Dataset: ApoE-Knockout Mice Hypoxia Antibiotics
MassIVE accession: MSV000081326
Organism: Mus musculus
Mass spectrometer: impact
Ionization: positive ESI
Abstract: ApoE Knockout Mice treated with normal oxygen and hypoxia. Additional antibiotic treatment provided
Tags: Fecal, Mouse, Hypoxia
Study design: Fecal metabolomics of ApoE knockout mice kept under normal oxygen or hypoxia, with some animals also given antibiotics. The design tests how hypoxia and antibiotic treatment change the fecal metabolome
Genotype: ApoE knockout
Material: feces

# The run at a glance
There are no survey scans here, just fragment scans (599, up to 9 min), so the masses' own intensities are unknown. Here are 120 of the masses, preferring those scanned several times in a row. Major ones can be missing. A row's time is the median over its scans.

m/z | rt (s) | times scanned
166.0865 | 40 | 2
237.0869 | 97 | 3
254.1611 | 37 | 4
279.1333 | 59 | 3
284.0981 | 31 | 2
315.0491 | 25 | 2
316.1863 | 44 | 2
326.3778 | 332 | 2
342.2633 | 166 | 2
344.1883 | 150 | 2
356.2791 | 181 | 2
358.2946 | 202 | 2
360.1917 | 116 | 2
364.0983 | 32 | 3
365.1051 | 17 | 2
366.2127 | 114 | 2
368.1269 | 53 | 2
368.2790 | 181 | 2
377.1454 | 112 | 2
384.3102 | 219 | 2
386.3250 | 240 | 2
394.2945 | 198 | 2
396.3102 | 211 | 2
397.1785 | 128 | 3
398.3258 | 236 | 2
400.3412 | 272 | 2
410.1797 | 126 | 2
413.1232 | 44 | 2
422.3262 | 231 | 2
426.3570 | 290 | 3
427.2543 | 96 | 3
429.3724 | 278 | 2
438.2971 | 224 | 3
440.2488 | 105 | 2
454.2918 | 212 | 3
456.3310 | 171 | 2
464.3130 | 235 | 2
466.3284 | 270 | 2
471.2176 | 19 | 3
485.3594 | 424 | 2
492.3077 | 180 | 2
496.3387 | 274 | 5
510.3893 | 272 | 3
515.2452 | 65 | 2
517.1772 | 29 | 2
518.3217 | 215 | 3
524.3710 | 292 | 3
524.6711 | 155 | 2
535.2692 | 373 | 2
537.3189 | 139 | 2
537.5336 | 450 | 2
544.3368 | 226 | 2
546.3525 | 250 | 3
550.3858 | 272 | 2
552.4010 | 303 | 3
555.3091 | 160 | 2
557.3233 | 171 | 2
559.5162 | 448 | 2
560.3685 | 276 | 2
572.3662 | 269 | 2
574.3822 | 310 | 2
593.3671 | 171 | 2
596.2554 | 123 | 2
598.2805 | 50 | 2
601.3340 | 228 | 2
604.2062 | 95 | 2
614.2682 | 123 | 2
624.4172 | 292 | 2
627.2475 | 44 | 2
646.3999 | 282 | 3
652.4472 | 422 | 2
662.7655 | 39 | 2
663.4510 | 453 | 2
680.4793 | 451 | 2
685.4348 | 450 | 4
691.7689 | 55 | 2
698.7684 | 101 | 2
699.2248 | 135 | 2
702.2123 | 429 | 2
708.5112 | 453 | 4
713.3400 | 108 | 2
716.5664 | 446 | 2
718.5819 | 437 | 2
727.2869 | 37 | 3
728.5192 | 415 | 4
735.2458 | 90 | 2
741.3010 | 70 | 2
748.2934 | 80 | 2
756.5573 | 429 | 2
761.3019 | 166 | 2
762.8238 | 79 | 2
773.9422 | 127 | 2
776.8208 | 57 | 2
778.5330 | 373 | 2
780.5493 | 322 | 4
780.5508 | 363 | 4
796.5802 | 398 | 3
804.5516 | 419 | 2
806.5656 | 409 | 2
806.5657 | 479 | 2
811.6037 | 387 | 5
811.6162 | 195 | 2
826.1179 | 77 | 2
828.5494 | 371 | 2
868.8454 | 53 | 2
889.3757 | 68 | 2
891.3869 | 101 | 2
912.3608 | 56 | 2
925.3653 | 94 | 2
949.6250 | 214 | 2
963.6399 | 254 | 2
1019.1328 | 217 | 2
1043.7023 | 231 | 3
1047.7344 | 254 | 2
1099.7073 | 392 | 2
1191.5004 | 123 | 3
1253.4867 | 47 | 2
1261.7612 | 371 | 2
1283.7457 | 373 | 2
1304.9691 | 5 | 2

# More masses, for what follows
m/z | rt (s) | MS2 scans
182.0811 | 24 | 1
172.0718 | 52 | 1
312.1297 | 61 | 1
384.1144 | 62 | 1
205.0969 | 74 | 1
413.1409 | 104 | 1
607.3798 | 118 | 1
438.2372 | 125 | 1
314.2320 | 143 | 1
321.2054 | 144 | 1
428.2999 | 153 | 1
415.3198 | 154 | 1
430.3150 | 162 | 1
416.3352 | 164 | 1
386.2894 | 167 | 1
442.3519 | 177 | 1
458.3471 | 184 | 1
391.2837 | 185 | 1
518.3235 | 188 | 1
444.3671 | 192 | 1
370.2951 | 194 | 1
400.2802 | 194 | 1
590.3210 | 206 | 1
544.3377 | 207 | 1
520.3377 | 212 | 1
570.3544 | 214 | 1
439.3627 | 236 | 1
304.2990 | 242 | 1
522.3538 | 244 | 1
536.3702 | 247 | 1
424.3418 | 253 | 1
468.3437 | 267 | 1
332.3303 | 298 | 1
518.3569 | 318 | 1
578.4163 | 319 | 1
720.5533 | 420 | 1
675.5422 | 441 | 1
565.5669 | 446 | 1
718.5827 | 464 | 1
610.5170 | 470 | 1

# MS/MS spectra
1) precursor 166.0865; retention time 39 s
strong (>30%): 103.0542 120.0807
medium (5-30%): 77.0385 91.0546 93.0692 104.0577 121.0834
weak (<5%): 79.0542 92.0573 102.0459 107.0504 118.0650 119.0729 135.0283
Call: [M+H]+, C9H11NO2, NC(Cc1ccccc1)C(=O)O, Phenylalanine [level 2]. Class: Organic acids and derivatives / Carboxylic acids and derivatives.
Annotated peaks: 120.0807: C8H10N+ phenylalanine immonium | 103.0542: C8H7+ | 93.0692: C7H9+ (*Cc1ccccc1) | 91.0546: C7H7+ benzyl/tropylium | 79.0542: C6H7+ (*c1ccccc1)

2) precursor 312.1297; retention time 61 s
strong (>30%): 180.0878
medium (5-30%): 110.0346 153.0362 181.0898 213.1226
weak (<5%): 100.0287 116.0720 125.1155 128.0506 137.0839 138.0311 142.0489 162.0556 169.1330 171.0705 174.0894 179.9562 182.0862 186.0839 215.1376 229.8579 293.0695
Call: Likely N2,N2-Dimethylguanosine, CN(C)c1nc2c(ncn2C2OC(CO)C(O)C2O)c(=O)[nH]1 (C12H17N5O5, [M+H]+). Estimated probability 0.82. Likely class: Purine nucleosides.
Structure candidates for C12H17N5O5 [M+H]+, most likely first: N2,N2-Dimethylguanosine, CN(C)c1nc2c(ncn2C2OC(CO)C(O)C2O)c(=O)[nH]1 (82%) | other (18%)
Annotated peaks: 213.1226: C10H17N2O3+ | 180.0878: C7H10N5O+ (*n1cnc2c(=O)[nH]c(N(C)C)nc21) | 110.0346: C4H4N3O+

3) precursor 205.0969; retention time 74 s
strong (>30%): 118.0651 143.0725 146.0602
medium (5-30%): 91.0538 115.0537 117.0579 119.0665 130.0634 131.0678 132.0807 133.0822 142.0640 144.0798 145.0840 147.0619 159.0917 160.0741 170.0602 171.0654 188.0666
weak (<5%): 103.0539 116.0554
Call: [M+H]+ of C11H12N2O2. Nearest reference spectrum Tryptophan, NC(Cc1c[nH]c2ccccc12)C(=O)O; the fit is partial, so an isomer is as likely. (Indoles and derivatives).
Annotated peaks: 170.0602: C11H8NO+ | 159.0917: C10H11N2+ | 146.0602: C9H8NO+ | 144.0798: C10H10N+ | 143.0725: C10H9N+• | 142.0640: C10H8N+ | 132.0807: C9H10N+ | 118.0651: C8H8N+ | 117.0579: C8H7N+• | 115.0537: C9H7+ | 103.0539: C8H7+ | 91.0538: C7H7+

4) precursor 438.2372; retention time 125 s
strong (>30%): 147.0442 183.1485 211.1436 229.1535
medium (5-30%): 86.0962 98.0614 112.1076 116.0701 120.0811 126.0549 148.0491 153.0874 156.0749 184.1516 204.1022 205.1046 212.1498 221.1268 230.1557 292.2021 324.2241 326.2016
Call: Likely Dicoumaroyl Spermidine, O=C(C=Cc1ccc(O)cc1)NCCCCNCCCNC(=O)C=Cc1ccc(O)cc1 or a close isomer (C25H31N3O4, [M+H]+). Estimated probability 0.77.
Structure candidates for C25H31N3O4 [M+H]+, most likely first: Dicoumaroyl Spermidine, O=C(C=Cc1ccc(O)cc1)NCCCCNCCCNC(=O)C=Cc1ccc(O)cc1 (40%) | O=C1CC(c2ccc(O)cc2)NCCCN(C(=O)C=Cc2ccc(O)cc2)CCCCN1 (21%) | other (39%)
Annotated peaks: 292.2021: C16H26N3O2+ | 229.1535: C11H21N2O3+ | 211.1436: C11H19N2O2+ | 204.1022: C12H14NO2+ | 183.1485: C10H19N2O+ | 153.0874: C4H13N2O4+ | 147.0442: C9H7O2+ | 126.0549: C6H8NO2+ | 120.0811: C8H10N+ | 116.0701: C5H10NO2+ | 86.0962: C5H12N+

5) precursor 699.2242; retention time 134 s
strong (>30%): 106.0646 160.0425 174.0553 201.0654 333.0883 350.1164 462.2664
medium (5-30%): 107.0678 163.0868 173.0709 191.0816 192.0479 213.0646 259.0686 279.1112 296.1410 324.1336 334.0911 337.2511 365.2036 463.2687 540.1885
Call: Likely CC1(C)SC(C(NC(=O)C(N)c2ccccc2)C(=O)NC(C(=O)NC2C(=O)N3C2SC(C)(C)C3C(=O)O)c2ccccc2)NC1C(=O)O or a close isomer (C32H38N6O8S2, [M+H]+). Estimated probability 0.74. Likely class: Peptidomimetics.
Annotated peaks: 259.0686: C9H15N4OS2+ | 192.0479: C10H10NOS+ | 191.0816: C10H11N2O2+ | 174.0553: C10H8NO2+ | 173.0709: C10H9N2O+ | 163.0868: C9H11N2O+ | 160.0425: C6H10NO2S+ | 106.0646: C7H8N+

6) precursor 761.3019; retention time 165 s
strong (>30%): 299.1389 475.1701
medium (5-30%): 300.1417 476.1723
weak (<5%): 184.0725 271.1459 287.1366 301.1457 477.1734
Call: Tentatively Bilirubin glucuronide, C=CC1=C(C)C(=Cc2[nH]c(Cc3[nH]c(C=C4NC(=O)C(C)=C4C=C)c(C)c3CCC(=O)O)c(CCC(=O)OC3OC(C(=O)O)C(O)C(O)C3O)c2C)NC1=O or a related isomer (C39H44N4O12, [M+H]+). Estimated probability 0.53. Likely class: Tetrapyrroles and derivatives.
Structure candidates for C39H44N4O12 [M+H]+, most likely first: Bilirubin glucuronide, C=CC1=C(C)C(=Cc2[nH]c(Cc3[nH]c(C=C4NC(=O)C(C)=C4C=C)c(C)c3CCC(=O)O)c(CCC(=O)OC3OC(C(=O)O)C(O)C(O)C3O)c2C)NC1=O (23%) | mono(glucosyluronic acid)bilirubin, C=CC1=C(C)C(=Cc2[nH]c(Cc3[nH]c(C=C4NC(=O)C(C)=C4C=C)c(C)c3CCC(=O)OC3OC(C(=O)O)C(O)C(O)C3O)c(CCC(=O)O)c2C)NC1=O (21%) | C=CC1=C(C)C(=Cc2[nH]c(Cc3[nH]c(C=C4NC(=O)C(C)=C4C=C)c(C)c3CCC(=O)O)c(CCC(=O)OC3C(O)C(O)OC(C(=O)O)C3O)c2C)NC1=O (3%) | C=CC1=C(C)C(=Cc2[nH]c(Cc3[nH]c(C=C4NC(=O)C(C)=C4C=C)c(C)c3CCC(=O)O)c(CCC(=O)OC3C(O)OC(C(=O)O)C(O)C3O)c2C)NC1=O (3%) | other (50%)
Annotated peaks: 475.1701: C23H27N2O9+ | 299.1389: C17H19N2O3+

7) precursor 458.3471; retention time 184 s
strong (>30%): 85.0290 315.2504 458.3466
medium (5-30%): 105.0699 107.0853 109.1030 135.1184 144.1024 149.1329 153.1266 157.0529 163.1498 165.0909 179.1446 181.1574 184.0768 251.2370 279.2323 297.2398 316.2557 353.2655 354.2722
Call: Lipid: CAR 18:1;O2 (C25H47NO6, [M+H]+).
Annotated peaks: 458.3466: precursor | 279.2323: C18H31O2+ | 251.2370: C17H31O+ | 181.1574: C12H21O+ | 165.0909: C10H13O2+ | 153.1266: C10H17O+ | 149.1329: C11H17+ | 144.1024: C7H14NO2+ | 107.0853: C8H11+ | 105.0699: C8H9+ | 85.0290: C4H5O2+

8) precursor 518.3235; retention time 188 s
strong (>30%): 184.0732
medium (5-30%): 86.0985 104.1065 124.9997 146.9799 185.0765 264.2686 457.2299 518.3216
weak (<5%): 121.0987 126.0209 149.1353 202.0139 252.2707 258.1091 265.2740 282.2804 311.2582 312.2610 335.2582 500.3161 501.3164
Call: Probably LPC 18:3, C26H48NO7P, as [M+H]+. Estimated probability 0.72.
Annotated peaks: 518.3216: precursor | 264.2686: C18H34N+ | 184.0732: C5H15NO4P+ | 124.9997: C2H6O4P+ | 104.1065: C5H14NO+

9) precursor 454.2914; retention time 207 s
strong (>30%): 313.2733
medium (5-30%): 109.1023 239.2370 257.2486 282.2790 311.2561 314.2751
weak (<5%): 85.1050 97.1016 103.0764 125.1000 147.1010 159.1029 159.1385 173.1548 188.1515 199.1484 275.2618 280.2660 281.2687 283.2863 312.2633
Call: lysophosphatidylethanolamine; LPE 16:0; C21H44NO7P; [M+H]+. Branching and the place of the chain on the backbone are not determined.
Annotated peaks: 313.2733: C19H37O3+ | 311.2561: C19H35O3+ | 282.2790: C18H36NO+ | 239.2370: C16H31O+ | 159.1385: C9H19O2+ | 97.1016: C7H13+

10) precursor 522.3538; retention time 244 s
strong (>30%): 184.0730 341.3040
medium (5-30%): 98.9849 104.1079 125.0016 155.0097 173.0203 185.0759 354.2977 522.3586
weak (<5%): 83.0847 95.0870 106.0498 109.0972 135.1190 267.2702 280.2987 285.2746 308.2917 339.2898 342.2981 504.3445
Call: LPC 18:1, C26H52NO7P, [M+H]+; lysophosphatidylcholine by its class-specific fragments.
Annotated peaks: 522.3586: precursor | 354.2977: C21H40NO3+ | 341.3040: C21H41O3+ | 339.2898: C21H39O3+ | 184.0730: C5H15NO4P+ | 173.0203: C3H10O6P+ | 155.0097: C3H8O5P+ | 106.0498: C3H8NO3+ | 98.9849: H4O4P+

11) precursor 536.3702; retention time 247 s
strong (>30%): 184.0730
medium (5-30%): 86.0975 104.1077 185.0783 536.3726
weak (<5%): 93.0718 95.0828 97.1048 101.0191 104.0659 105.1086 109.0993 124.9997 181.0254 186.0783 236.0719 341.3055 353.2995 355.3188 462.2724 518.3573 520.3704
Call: Level 3: LPC 19:1 | C27H54NO7P | [M+H]+.
Annotated peaks: 536.3726: precursor | 518.3573: C27H53NO6P+ | 184.0730: C5H15NO4P+ | 104.1077: C5H14NO+

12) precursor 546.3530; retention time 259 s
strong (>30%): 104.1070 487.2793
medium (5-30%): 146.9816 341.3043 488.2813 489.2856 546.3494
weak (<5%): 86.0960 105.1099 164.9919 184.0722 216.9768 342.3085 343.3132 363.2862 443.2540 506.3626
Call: [M+Na]+ of LPC 18:0, C26H54NO7P; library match, given at the level the spectrum supports. (lysophosphatidylcholine).
Annotated peaks: 546.3494: precursor | 487.2793: C23H45NaO7P+ | 341.3043: C21H41O3+ | 146.9816: C2H5NaO4P+ | 104.1070: C5H14NO+ | 86.0960: C5H12N+

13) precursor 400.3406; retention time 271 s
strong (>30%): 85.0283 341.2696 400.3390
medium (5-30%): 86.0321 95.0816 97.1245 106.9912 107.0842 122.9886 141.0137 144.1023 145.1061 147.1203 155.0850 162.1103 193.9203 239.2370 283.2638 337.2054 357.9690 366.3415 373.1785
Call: Lipid: CAR 16:0 (C23H45NO4, [M+H]+).
Annotated peaks: 400.3390: precursor | 341.2696: C20H37O4+ | 283.2638: C18H35O2+ | 239.2370: C16H31O+ | 155.0850: C12H11+ | 144.1023: C7H14NO2+ | 85.0283: C4H5O2+

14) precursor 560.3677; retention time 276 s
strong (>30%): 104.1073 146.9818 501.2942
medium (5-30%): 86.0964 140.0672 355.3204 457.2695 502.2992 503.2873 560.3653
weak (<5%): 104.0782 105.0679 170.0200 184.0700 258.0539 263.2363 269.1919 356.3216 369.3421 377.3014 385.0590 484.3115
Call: Tentatively the lipid LPC 19:0 (C27H56NO7P, [M+Na]+). Estimated probability 0.54.
Annotated peaks: 560.3653: precursor | 501.2942: C24H47NaO7P+ | 457.2695: C22H43NaO6P+ | 377.3014: C22H42NaO3+ | 355.3204: C22H43O3+ | 263.2363: C18H31O+ | 146.9818: C2H5NaO4P+ | 140.0672: C5H11NNaO2+ | 104.1073: C5H14NO+ | 86.0964: C5H12N+

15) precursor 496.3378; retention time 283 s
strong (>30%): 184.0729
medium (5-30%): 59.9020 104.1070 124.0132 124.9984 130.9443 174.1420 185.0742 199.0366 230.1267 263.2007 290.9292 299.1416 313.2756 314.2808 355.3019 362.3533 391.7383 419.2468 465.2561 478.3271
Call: [M+H]+ of LPC 16:0, C24H50NO7P (rule-based lipid annotation).
Annotated peaks: 478.3271: C24H49NO6P+ | 263.2007: C17H27O2+ | 199.0366: C5H12O6P+ | 184.0729: C5H15NO4P+ | 104.1070: C5H14NO+

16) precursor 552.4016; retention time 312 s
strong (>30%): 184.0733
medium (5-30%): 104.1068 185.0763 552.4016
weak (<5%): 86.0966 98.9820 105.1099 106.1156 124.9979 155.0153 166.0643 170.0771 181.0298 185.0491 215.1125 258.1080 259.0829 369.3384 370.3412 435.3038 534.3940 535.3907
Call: Fragments are those of a lysophosphatidylcholine. Mass fits LPC 20:0, C28H58NO7P, as [M+H]+.
Annotated peaks: 552.4016: precursor | 184.0733: C5H15NO4P+ | 104.1068: C5H14NO+

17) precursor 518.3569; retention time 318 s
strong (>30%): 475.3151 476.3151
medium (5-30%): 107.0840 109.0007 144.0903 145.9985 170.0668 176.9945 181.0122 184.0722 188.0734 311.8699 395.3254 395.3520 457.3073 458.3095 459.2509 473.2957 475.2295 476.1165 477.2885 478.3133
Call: Tentatively the lipid LPE O-20:0 (C25H54NO6P, [M+Na]+).

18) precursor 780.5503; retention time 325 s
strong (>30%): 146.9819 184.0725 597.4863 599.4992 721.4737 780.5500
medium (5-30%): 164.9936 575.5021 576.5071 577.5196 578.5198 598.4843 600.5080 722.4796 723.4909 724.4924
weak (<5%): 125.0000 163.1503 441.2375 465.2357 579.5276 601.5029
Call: Tentatively the lipid PC 34:2 (C42H80NO8P, [M+Na]+). Estimated probability 0.59.
Annotated peaks: 780.5500: precursor | 723.4909: C39H73NaO8P+ | 721.4737: C39H71NaO8P+ | 577.5196: C37H69O4+ | 465.2357: C23H39NaO6P+ | 146.9819: C2H5NaO4P+

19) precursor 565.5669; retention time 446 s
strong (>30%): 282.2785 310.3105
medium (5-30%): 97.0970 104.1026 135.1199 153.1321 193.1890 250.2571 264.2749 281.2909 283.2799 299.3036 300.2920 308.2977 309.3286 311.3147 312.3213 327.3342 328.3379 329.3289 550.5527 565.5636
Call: Tentatively N-[2-(hexadecanoylamino)ethyl]octadecanamide, CCCCCCCCCCCCCCCCCC(=O)NCCNC(=O)CCCCCCCCCCCCCCC or a related isomer (C36H72N2O2, [M+H]+). This scan alone may not settle the call. Estimated probability 0.69.
Annotated peaks: 565.5636: precursor | 310.3105: C20H40NO+ | 299.3036: C18H39N2O+ | 282.2785: C18H36NO+

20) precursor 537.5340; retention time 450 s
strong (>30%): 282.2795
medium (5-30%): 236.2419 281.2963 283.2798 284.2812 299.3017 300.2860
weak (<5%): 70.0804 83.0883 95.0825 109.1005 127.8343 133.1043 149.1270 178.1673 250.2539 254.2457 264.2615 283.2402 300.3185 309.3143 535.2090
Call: Tentatively N-[2-(hexadecanoylamino)ethyl]hexadecanamide, CCCCCCCCCCCCCCCC(=O)NCCNC(=O)CCCCCCCCCCCCCCC or a related isomer (C34H68N2O2, [M+H]+). This scan alone may not settle the call. Estimated probability 0.70.
Annotated peaks: 282.2795: C18H36NO+

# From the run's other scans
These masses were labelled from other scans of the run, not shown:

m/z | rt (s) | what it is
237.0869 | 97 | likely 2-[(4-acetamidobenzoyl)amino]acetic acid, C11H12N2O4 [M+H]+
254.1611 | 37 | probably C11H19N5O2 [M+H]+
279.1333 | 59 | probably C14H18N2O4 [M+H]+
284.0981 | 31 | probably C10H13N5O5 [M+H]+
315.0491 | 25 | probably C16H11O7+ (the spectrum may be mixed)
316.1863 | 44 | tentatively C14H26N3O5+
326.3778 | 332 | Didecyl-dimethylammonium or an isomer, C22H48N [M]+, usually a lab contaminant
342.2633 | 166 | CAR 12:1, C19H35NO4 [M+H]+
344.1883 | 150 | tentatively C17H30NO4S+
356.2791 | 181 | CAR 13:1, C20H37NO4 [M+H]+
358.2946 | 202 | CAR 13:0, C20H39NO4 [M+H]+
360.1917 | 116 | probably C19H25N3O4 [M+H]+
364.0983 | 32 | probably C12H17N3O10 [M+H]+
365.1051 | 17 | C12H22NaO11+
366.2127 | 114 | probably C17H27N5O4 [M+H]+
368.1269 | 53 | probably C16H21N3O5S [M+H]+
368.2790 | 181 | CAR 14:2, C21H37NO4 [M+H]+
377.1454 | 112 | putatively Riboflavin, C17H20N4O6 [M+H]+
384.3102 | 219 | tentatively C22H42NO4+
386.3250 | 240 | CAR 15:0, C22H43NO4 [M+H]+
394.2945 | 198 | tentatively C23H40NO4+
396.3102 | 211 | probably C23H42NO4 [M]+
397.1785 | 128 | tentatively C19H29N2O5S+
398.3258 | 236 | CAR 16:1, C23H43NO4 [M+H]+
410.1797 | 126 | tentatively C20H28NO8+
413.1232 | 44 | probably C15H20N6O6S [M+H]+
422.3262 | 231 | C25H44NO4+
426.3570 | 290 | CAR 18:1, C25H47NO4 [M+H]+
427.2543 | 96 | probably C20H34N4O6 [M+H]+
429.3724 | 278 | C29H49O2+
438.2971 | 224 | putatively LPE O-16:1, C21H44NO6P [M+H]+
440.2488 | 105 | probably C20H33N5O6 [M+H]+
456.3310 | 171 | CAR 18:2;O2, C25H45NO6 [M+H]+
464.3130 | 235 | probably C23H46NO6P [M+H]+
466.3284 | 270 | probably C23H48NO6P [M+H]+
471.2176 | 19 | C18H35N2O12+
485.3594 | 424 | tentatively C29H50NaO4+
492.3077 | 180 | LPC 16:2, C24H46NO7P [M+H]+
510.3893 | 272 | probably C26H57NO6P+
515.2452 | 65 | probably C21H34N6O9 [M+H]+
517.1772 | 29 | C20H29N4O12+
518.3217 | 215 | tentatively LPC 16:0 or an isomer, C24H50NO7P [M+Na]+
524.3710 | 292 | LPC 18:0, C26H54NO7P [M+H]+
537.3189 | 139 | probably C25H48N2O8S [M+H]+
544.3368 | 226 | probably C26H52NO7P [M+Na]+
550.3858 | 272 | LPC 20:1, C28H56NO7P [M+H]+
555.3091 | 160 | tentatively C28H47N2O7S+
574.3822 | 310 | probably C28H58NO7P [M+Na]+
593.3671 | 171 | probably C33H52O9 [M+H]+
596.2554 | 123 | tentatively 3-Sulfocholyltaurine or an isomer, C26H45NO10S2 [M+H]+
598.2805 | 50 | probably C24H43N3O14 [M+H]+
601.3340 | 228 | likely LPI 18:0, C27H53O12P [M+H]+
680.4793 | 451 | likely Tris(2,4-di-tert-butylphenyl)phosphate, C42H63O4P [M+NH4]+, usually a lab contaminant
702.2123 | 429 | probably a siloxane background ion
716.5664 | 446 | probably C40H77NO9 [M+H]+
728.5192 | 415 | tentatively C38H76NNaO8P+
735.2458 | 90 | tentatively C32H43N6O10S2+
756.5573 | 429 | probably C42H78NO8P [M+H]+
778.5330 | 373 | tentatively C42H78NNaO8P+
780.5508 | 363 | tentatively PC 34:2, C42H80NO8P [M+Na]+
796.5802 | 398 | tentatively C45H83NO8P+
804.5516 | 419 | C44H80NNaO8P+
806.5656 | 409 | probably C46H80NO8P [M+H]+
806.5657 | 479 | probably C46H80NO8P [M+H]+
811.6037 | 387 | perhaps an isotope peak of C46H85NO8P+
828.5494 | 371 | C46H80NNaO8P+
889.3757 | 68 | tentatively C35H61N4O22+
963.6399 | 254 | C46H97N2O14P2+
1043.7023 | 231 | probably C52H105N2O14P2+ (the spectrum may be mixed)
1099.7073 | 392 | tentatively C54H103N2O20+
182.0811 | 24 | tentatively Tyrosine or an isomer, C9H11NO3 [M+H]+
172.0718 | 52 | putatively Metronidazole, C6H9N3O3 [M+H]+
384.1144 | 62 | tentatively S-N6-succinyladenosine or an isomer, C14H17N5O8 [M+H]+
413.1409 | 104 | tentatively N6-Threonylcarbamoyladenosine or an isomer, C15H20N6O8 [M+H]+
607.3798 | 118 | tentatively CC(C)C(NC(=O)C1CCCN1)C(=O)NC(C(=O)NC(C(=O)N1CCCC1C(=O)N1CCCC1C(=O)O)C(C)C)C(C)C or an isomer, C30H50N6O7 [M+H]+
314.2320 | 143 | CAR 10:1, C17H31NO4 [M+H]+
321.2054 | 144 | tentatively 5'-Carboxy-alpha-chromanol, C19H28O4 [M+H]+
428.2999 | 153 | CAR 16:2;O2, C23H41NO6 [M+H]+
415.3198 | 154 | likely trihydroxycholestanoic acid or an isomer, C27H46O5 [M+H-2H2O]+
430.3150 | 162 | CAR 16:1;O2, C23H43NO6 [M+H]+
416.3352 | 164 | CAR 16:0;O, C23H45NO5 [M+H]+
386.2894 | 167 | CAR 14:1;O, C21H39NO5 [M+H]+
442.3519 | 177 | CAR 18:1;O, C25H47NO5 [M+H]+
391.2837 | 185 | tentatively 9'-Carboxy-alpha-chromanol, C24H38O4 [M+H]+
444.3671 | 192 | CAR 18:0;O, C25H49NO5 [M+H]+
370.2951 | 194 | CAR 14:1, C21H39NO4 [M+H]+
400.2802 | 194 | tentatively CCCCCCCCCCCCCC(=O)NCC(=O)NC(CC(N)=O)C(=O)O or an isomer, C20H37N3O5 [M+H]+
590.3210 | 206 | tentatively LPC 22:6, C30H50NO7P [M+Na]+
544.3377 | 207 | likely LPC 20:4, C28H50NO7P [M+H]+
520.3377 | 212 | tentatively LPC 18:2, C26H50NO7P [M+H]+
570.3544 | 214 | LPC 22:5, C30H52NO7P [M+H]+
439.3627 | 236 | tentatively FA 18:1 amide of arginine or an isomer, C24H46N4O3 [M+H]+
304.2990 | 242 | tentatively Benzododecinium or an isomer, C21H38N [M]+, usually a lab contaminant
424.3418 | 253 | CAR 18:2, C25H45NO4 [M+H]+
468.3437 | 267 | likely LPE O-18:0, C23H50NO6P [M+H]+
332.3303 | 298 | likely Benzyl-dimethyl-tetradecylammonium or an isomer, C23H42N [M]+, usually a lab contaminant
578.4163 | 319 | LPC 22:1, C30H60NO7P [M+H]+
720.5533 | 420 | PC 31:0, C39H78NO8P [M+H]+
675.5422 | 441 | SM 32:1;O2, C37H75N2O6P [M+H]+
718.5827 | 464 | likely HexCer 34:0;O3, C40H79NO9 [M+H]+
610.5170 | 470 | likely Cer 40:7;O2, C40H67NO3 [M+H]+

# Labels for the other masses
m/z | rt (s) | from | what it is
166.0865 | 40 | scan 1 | putatively Phenylalanine, C9H11NO2 [M+H]+
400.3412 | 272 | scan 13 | CAR 16:0, C23H45NO4 [M+H]+
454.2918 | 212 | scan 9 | LPE 16:0, C21H44NO7P [M+H]+
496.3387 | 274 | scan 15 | LPC 16:0, C24H50NO7P [M+H]+
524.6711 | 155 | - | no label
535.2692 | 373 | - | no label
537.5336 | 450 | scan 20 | tentatively N-[2-(hexadecanoylamino)ethyl]hexadecanamide or an isomer, C34H68N2O2 [M+H]+, usually a lab contaminant
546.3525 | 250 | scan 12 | putatively LPC 18:0, C26H54NO7P [M+Na]+
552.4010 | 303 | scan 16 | LPC 20:0, C28H58NO7P [M+H]+
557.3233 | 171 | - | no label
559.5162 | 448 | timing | probably [M+Na]+ of the molecule that gives 537.5336 (tentatively N-[2-(hexadecanoylamino)ethyl]hexadecanamide or an isomer), usually a lab contaminant
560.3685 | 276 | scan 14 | tentatively LPC 19:0, C27H56NO7P [M+Na]+
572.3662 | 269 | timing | probably [M+Na]+ of the molecule that gives 550.3858 (LPC 20:1)
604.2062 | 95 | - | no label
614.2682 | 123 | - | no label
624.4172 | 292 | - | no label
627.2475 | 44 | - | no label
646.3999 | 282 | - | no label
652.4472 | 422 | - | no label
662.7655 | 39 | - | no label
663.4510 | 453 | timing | probably [M+H]+ of the molecule that gives 680.4793 (likely Tris(2,4-di-tert-butylphenyl)phosphate), usually a lab contaminant
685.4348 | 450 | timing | probably [M+Na]+ of the molecule that gives 680.4793 (likely Tris(2,4-di-tert-butylphenyl)phosphate), usually a lab contaminant
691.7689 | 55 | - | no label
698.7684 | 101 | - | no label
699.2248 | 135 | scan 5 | likely CC1(C)SC(C(NC(=O)C(N)c2ccccc2)C(=O)NC(C(=O)NC2C(=O)N3C2SC(C)(C)C3C(=O)O)c2ccccc2)NC1C(=O)O or an isomer, C32H38N6O8S2 [M+H]+
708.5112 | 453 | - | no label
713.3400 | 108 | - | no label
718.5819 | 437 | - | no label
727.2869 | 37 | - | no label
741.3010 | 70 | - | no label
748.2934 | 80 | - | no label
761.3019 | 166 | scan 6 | tentatively Bilirubin glucuronide or an isomer, C39H44N4O12 [M+H]+
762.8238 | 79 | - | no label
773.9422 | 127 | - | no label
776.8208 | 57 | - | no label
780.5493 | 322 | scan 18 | tentatively PC 34:2, C42H80NO8P [M+Na]+
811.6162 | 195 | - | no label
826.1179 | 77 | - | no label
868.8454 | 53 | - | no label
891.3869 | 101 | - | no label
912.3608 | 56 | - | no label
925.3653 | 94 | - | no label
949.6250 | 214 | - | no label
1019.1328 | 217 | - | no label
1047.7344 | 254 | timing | probably [2M+H]+ of the molecule that gives 546.3525 (putatively LPC 18:0)
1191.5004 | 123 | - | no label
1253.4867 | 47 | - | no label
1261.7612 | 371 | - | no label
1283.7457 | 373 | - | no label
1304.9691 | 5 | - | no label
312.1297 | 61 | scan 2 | likely N2,N2-Dimethylguanosine, C12H17N5O5 [M+H]+
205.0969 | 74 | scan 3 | tentatively Tryptophan or an isomer, C11H12N2O2 [M+H]+
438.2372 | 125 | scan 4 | likely Dicoumaroyl Spermidine or an isomer, C25H31N3O4 [M+H]+
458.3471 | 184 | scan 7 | CAR 18:1;O2, C25H47NO6 [M+H]+
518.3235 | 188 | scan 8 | likely LPC 18:3, C26H48NO7P [M+H]+
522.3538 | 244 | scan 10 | LPC 18:1, C26H52NO7P [M+H]+
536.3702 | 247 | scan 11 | LPC 19:1, C27H54NO7P [M+H]+
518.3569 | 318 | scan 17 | tentatively LPE O-20:0, C25H54NO6P [M+Na]+
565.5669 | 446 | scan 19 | tentatively N-[2-(hexadecanoylamino)ethyl]octadecanamide or an isomer, C36H72N2O2 [M+H]+, usually a lab contaminant

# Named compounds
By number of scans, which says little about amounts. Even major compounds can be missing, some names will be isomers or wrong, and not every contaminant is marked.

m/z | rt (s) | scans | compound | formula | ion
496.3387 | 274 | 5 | LPC 16:0 | C24H50NO7P | [M+H]+
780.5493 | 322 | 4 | tentatively PC 34:2 | C42H80NO8P | [M+Na]+
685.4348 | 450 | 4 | likely Tris(2,4-di-tert-butylphenyl)phosphate, usually a lab contaminant | C42H63O4P | probably [M+Na]+
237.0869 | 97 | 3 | likely 2-[(4-acetamidobenzoyl)amino]acetic acid | C11H12N2O4 | [M+H]+
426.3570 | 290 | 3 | CAR 18:1 | C25H47NO4 | [M+H]+
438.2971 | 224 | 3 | putatively LPE O-16:1 | C21H44NO6P | [M+H]+
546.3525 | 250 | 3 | putatively LPC 18:0 | C26H54NO7P | [M+Na]+
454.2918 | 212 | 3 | LPE 16:0 | C21H44NO7P | [M+H]+
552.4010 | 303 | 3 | LPC 20:0 | C28H58NO7P | [M+H]+
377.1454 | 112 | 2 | putatively Riboflavin | C17H20N4O6 | [M+H]+
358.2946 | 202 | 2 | CAR 13:0 | C20H39NO4 | [M+H]+
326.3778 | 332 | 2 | Didecyl-dimethylammonium or an isomer, usually a lab contaminant | C22H48N | [M]+
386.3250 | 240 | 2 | CAR 15:0 | C22H43NO4 | [M+H]+
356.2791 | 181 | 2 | CAR 13:1 | C20H37NO4 | [M+H]+
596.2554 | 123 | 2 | tentatively 3-Sulfocholyltaurine or an isomer | C26H45NO10S2 | [M+H]+
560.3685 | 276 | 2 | tentatively LPC 19:0 | C27H56NO7P | [M+Na]+
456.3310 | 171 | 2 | CAR 18:2;O2 | C25H45NO6 | [M+H]+
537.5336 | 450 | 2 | tentatively N-[2-(hexadecanoylamino)ethyl]hexadecanamide or an isomer, usually a lab contaminant | C34H68N2O2 | [M+H]+
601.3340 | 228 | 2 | likely LPI 18:0 | C27H53O12P | [M+H]+
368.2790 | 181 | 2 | CAR 14:2 | C21H37NO4 | [M+H]+
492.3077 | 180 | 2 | LPC 16:2 | C24H46NO7P | [M+H]+
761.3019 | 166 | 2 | tentatively Bilirubin glucuronide or an isomer | C39H44N4O12 | [M+H]+
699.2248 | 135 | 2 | likely CC1(C)SC(C(NC(=O)C(N)c2ccccc2)C(=O)NC(C(=O)NC2C(=O)N3C2SC(C)(C)C3C(=O)O)c2ccccc2)NC1C(=O)O or an isomer | C32H38N6O8S2 | [M+H]+
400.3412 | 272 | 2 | CAR 16:0 | C23H45NO4 | [M+H]+
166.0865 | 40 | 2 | putatively Phenylalanine | C9H11NO2 | [M+H]+
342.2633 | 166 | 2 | CAR 12:1 | C19H35NO4 | [M+H]+
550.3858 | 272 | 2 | LPC 20:1 | C28H56NO7P | [M+H]+
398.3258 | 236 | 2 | CAR 16:1 | C23H43NO4 | [M+H]+
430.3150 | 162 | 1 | CAR 16:1;O2 | C23H43NO6 | [M+H]+
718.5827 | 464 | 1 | likely HexCer 34:0;O3 | C40H79NO9 | [M+H]+
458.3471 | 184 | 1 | CAR 18:1;O2 | C25H47NO6 | [M+H]+
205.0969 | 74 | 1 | tentatively Tryptophan or an isomer | C11H12N2O2 | [M+H]+
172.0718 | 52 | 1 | putatively Metronidazole | C6H9N3O3 | [M+H]+
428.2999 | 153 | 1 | CAR 16:2;O2 | C23H41NO6 | [M+H]+
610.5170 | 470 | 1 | likely Cer 40:7;O2 | C40H67NO3 | [M+H]+
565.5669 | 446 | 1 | tentatively N-[2-(hexadecanoylamino)ethyl]octadecanamide or an isomer, usually a lab contaminant | C36H72N2O2 | [M+H]+
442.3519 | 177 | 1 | CAR 18:1;O | C25H47NO5 | [M+H]+
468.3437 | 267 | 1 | likely LPE O-18:0 | C23H50NO6P | [M+H]+
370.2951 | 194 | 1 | CAR 14:1 | C21H39NO4 | [M+H]+
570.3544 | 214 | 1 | LPC 22:5 | C30H52NO7P | [M+H]+
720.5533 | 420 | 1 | PC 31:0 | C39H78NO8P | [M+H]+
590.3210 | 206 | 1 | tentatively LPC 22:6 | C30H50NO7P | [M+Na]+
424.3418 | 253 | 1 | CAR 18:2 | C25H45NO4 | [M+H]+
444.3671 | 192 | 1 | CAR 18:0;O | C25H49NO5 | [M+H]+
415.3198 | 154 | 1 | likely trihydroxycholestanoic acid or an isomer | C27H46O5 | [M+H-2H2O]+
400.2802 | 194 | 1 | tentatively CCCCCCCCCCCCCC(=O)NCC(=O)NC(CC(N)=O)C(=O)O or an isomer | C20H37N3O5 | [M+H]+
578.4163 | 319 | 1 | LPC 22:1 | C30H60NO7P | [M+H]+
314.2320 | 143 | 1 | CAR 10:1 | C17H31NO4 | [M+H]+
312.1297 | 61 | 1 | likely N2,N2-Dimethylguanosine | C12H17N5O5 | [M+H]+
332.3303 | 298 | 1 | likely Benzyl-dimethyl-tetradecylammonium or an isomer, usually a lab contaminant | C23H42N | [M]+
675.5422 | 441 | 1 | SM 32:1;O2 | C37H75N2O6P | [M+H]+
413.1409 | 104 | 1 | tentatively N6-Threonylcarbamoyladenosine or an isomer | C15H20N6O8 | [M+H]+
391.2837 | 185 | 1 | tentatively 9'-Carboxy-alpha-chromanol | C24H38O4 | [M+H]+
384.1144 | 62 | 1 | tentatively S-N6-succinyladenosine or an isomer | C14H17N5O8 | [M+H]+
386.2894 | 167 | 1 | CAR 14:1;O | C21H39NO5 | [M+H]+
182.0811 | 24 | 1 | tentatively Tyrosine or an isomer | C9H11NO3 | [M+H]+
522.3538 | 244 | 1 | LPC 18:1 | C26H52NO7P | [M+H]+
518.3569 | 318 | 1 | tentatively LPE O-20:0 | C25H54NO6P | [M+Na]+
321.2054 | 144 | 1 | tentatively 5'-Carboxy-alpha-chromanol | C19H28O4 | [M+H]+
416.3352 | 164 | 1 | CAR 16:0;O | C23H45NO5 | [M+H]+
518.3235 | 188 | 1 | likely LPC 18:3 | C26H48NO7P | [M+H]+
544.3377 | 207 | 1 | likely LPC 20:4 | C28H50NO7P | [M+H]+
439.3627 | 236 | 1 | tentatively FA 18:1 amide of arginine or an isomer | C24H46N4O3 | [M+H]+
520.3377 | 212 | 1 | tentatively LPC 18:2 | C26H50NO7P | [M+H]+
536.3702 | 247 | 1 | LPC 19:1 | C27H54NO7P | [M+H]+
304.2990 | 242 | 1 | tentatively Benzododecinium or an isomer, usually a lab contaminant | C21H38N | [M]+
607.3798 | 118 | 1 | tentatively CC(C)C(NC(=O)C1CCCN1)C(=O)NC(C(=O)NC(C(=O)N1CCCC1C(=O)N1CCCC1C(=O)O)C(C)C)C(C)C or an isomer | C30H50N6O7 | [M+H]+
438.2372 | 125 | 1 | likely Dicoumaroyl Spermidine or an isomer | C25H31N3O4 | [M+H]+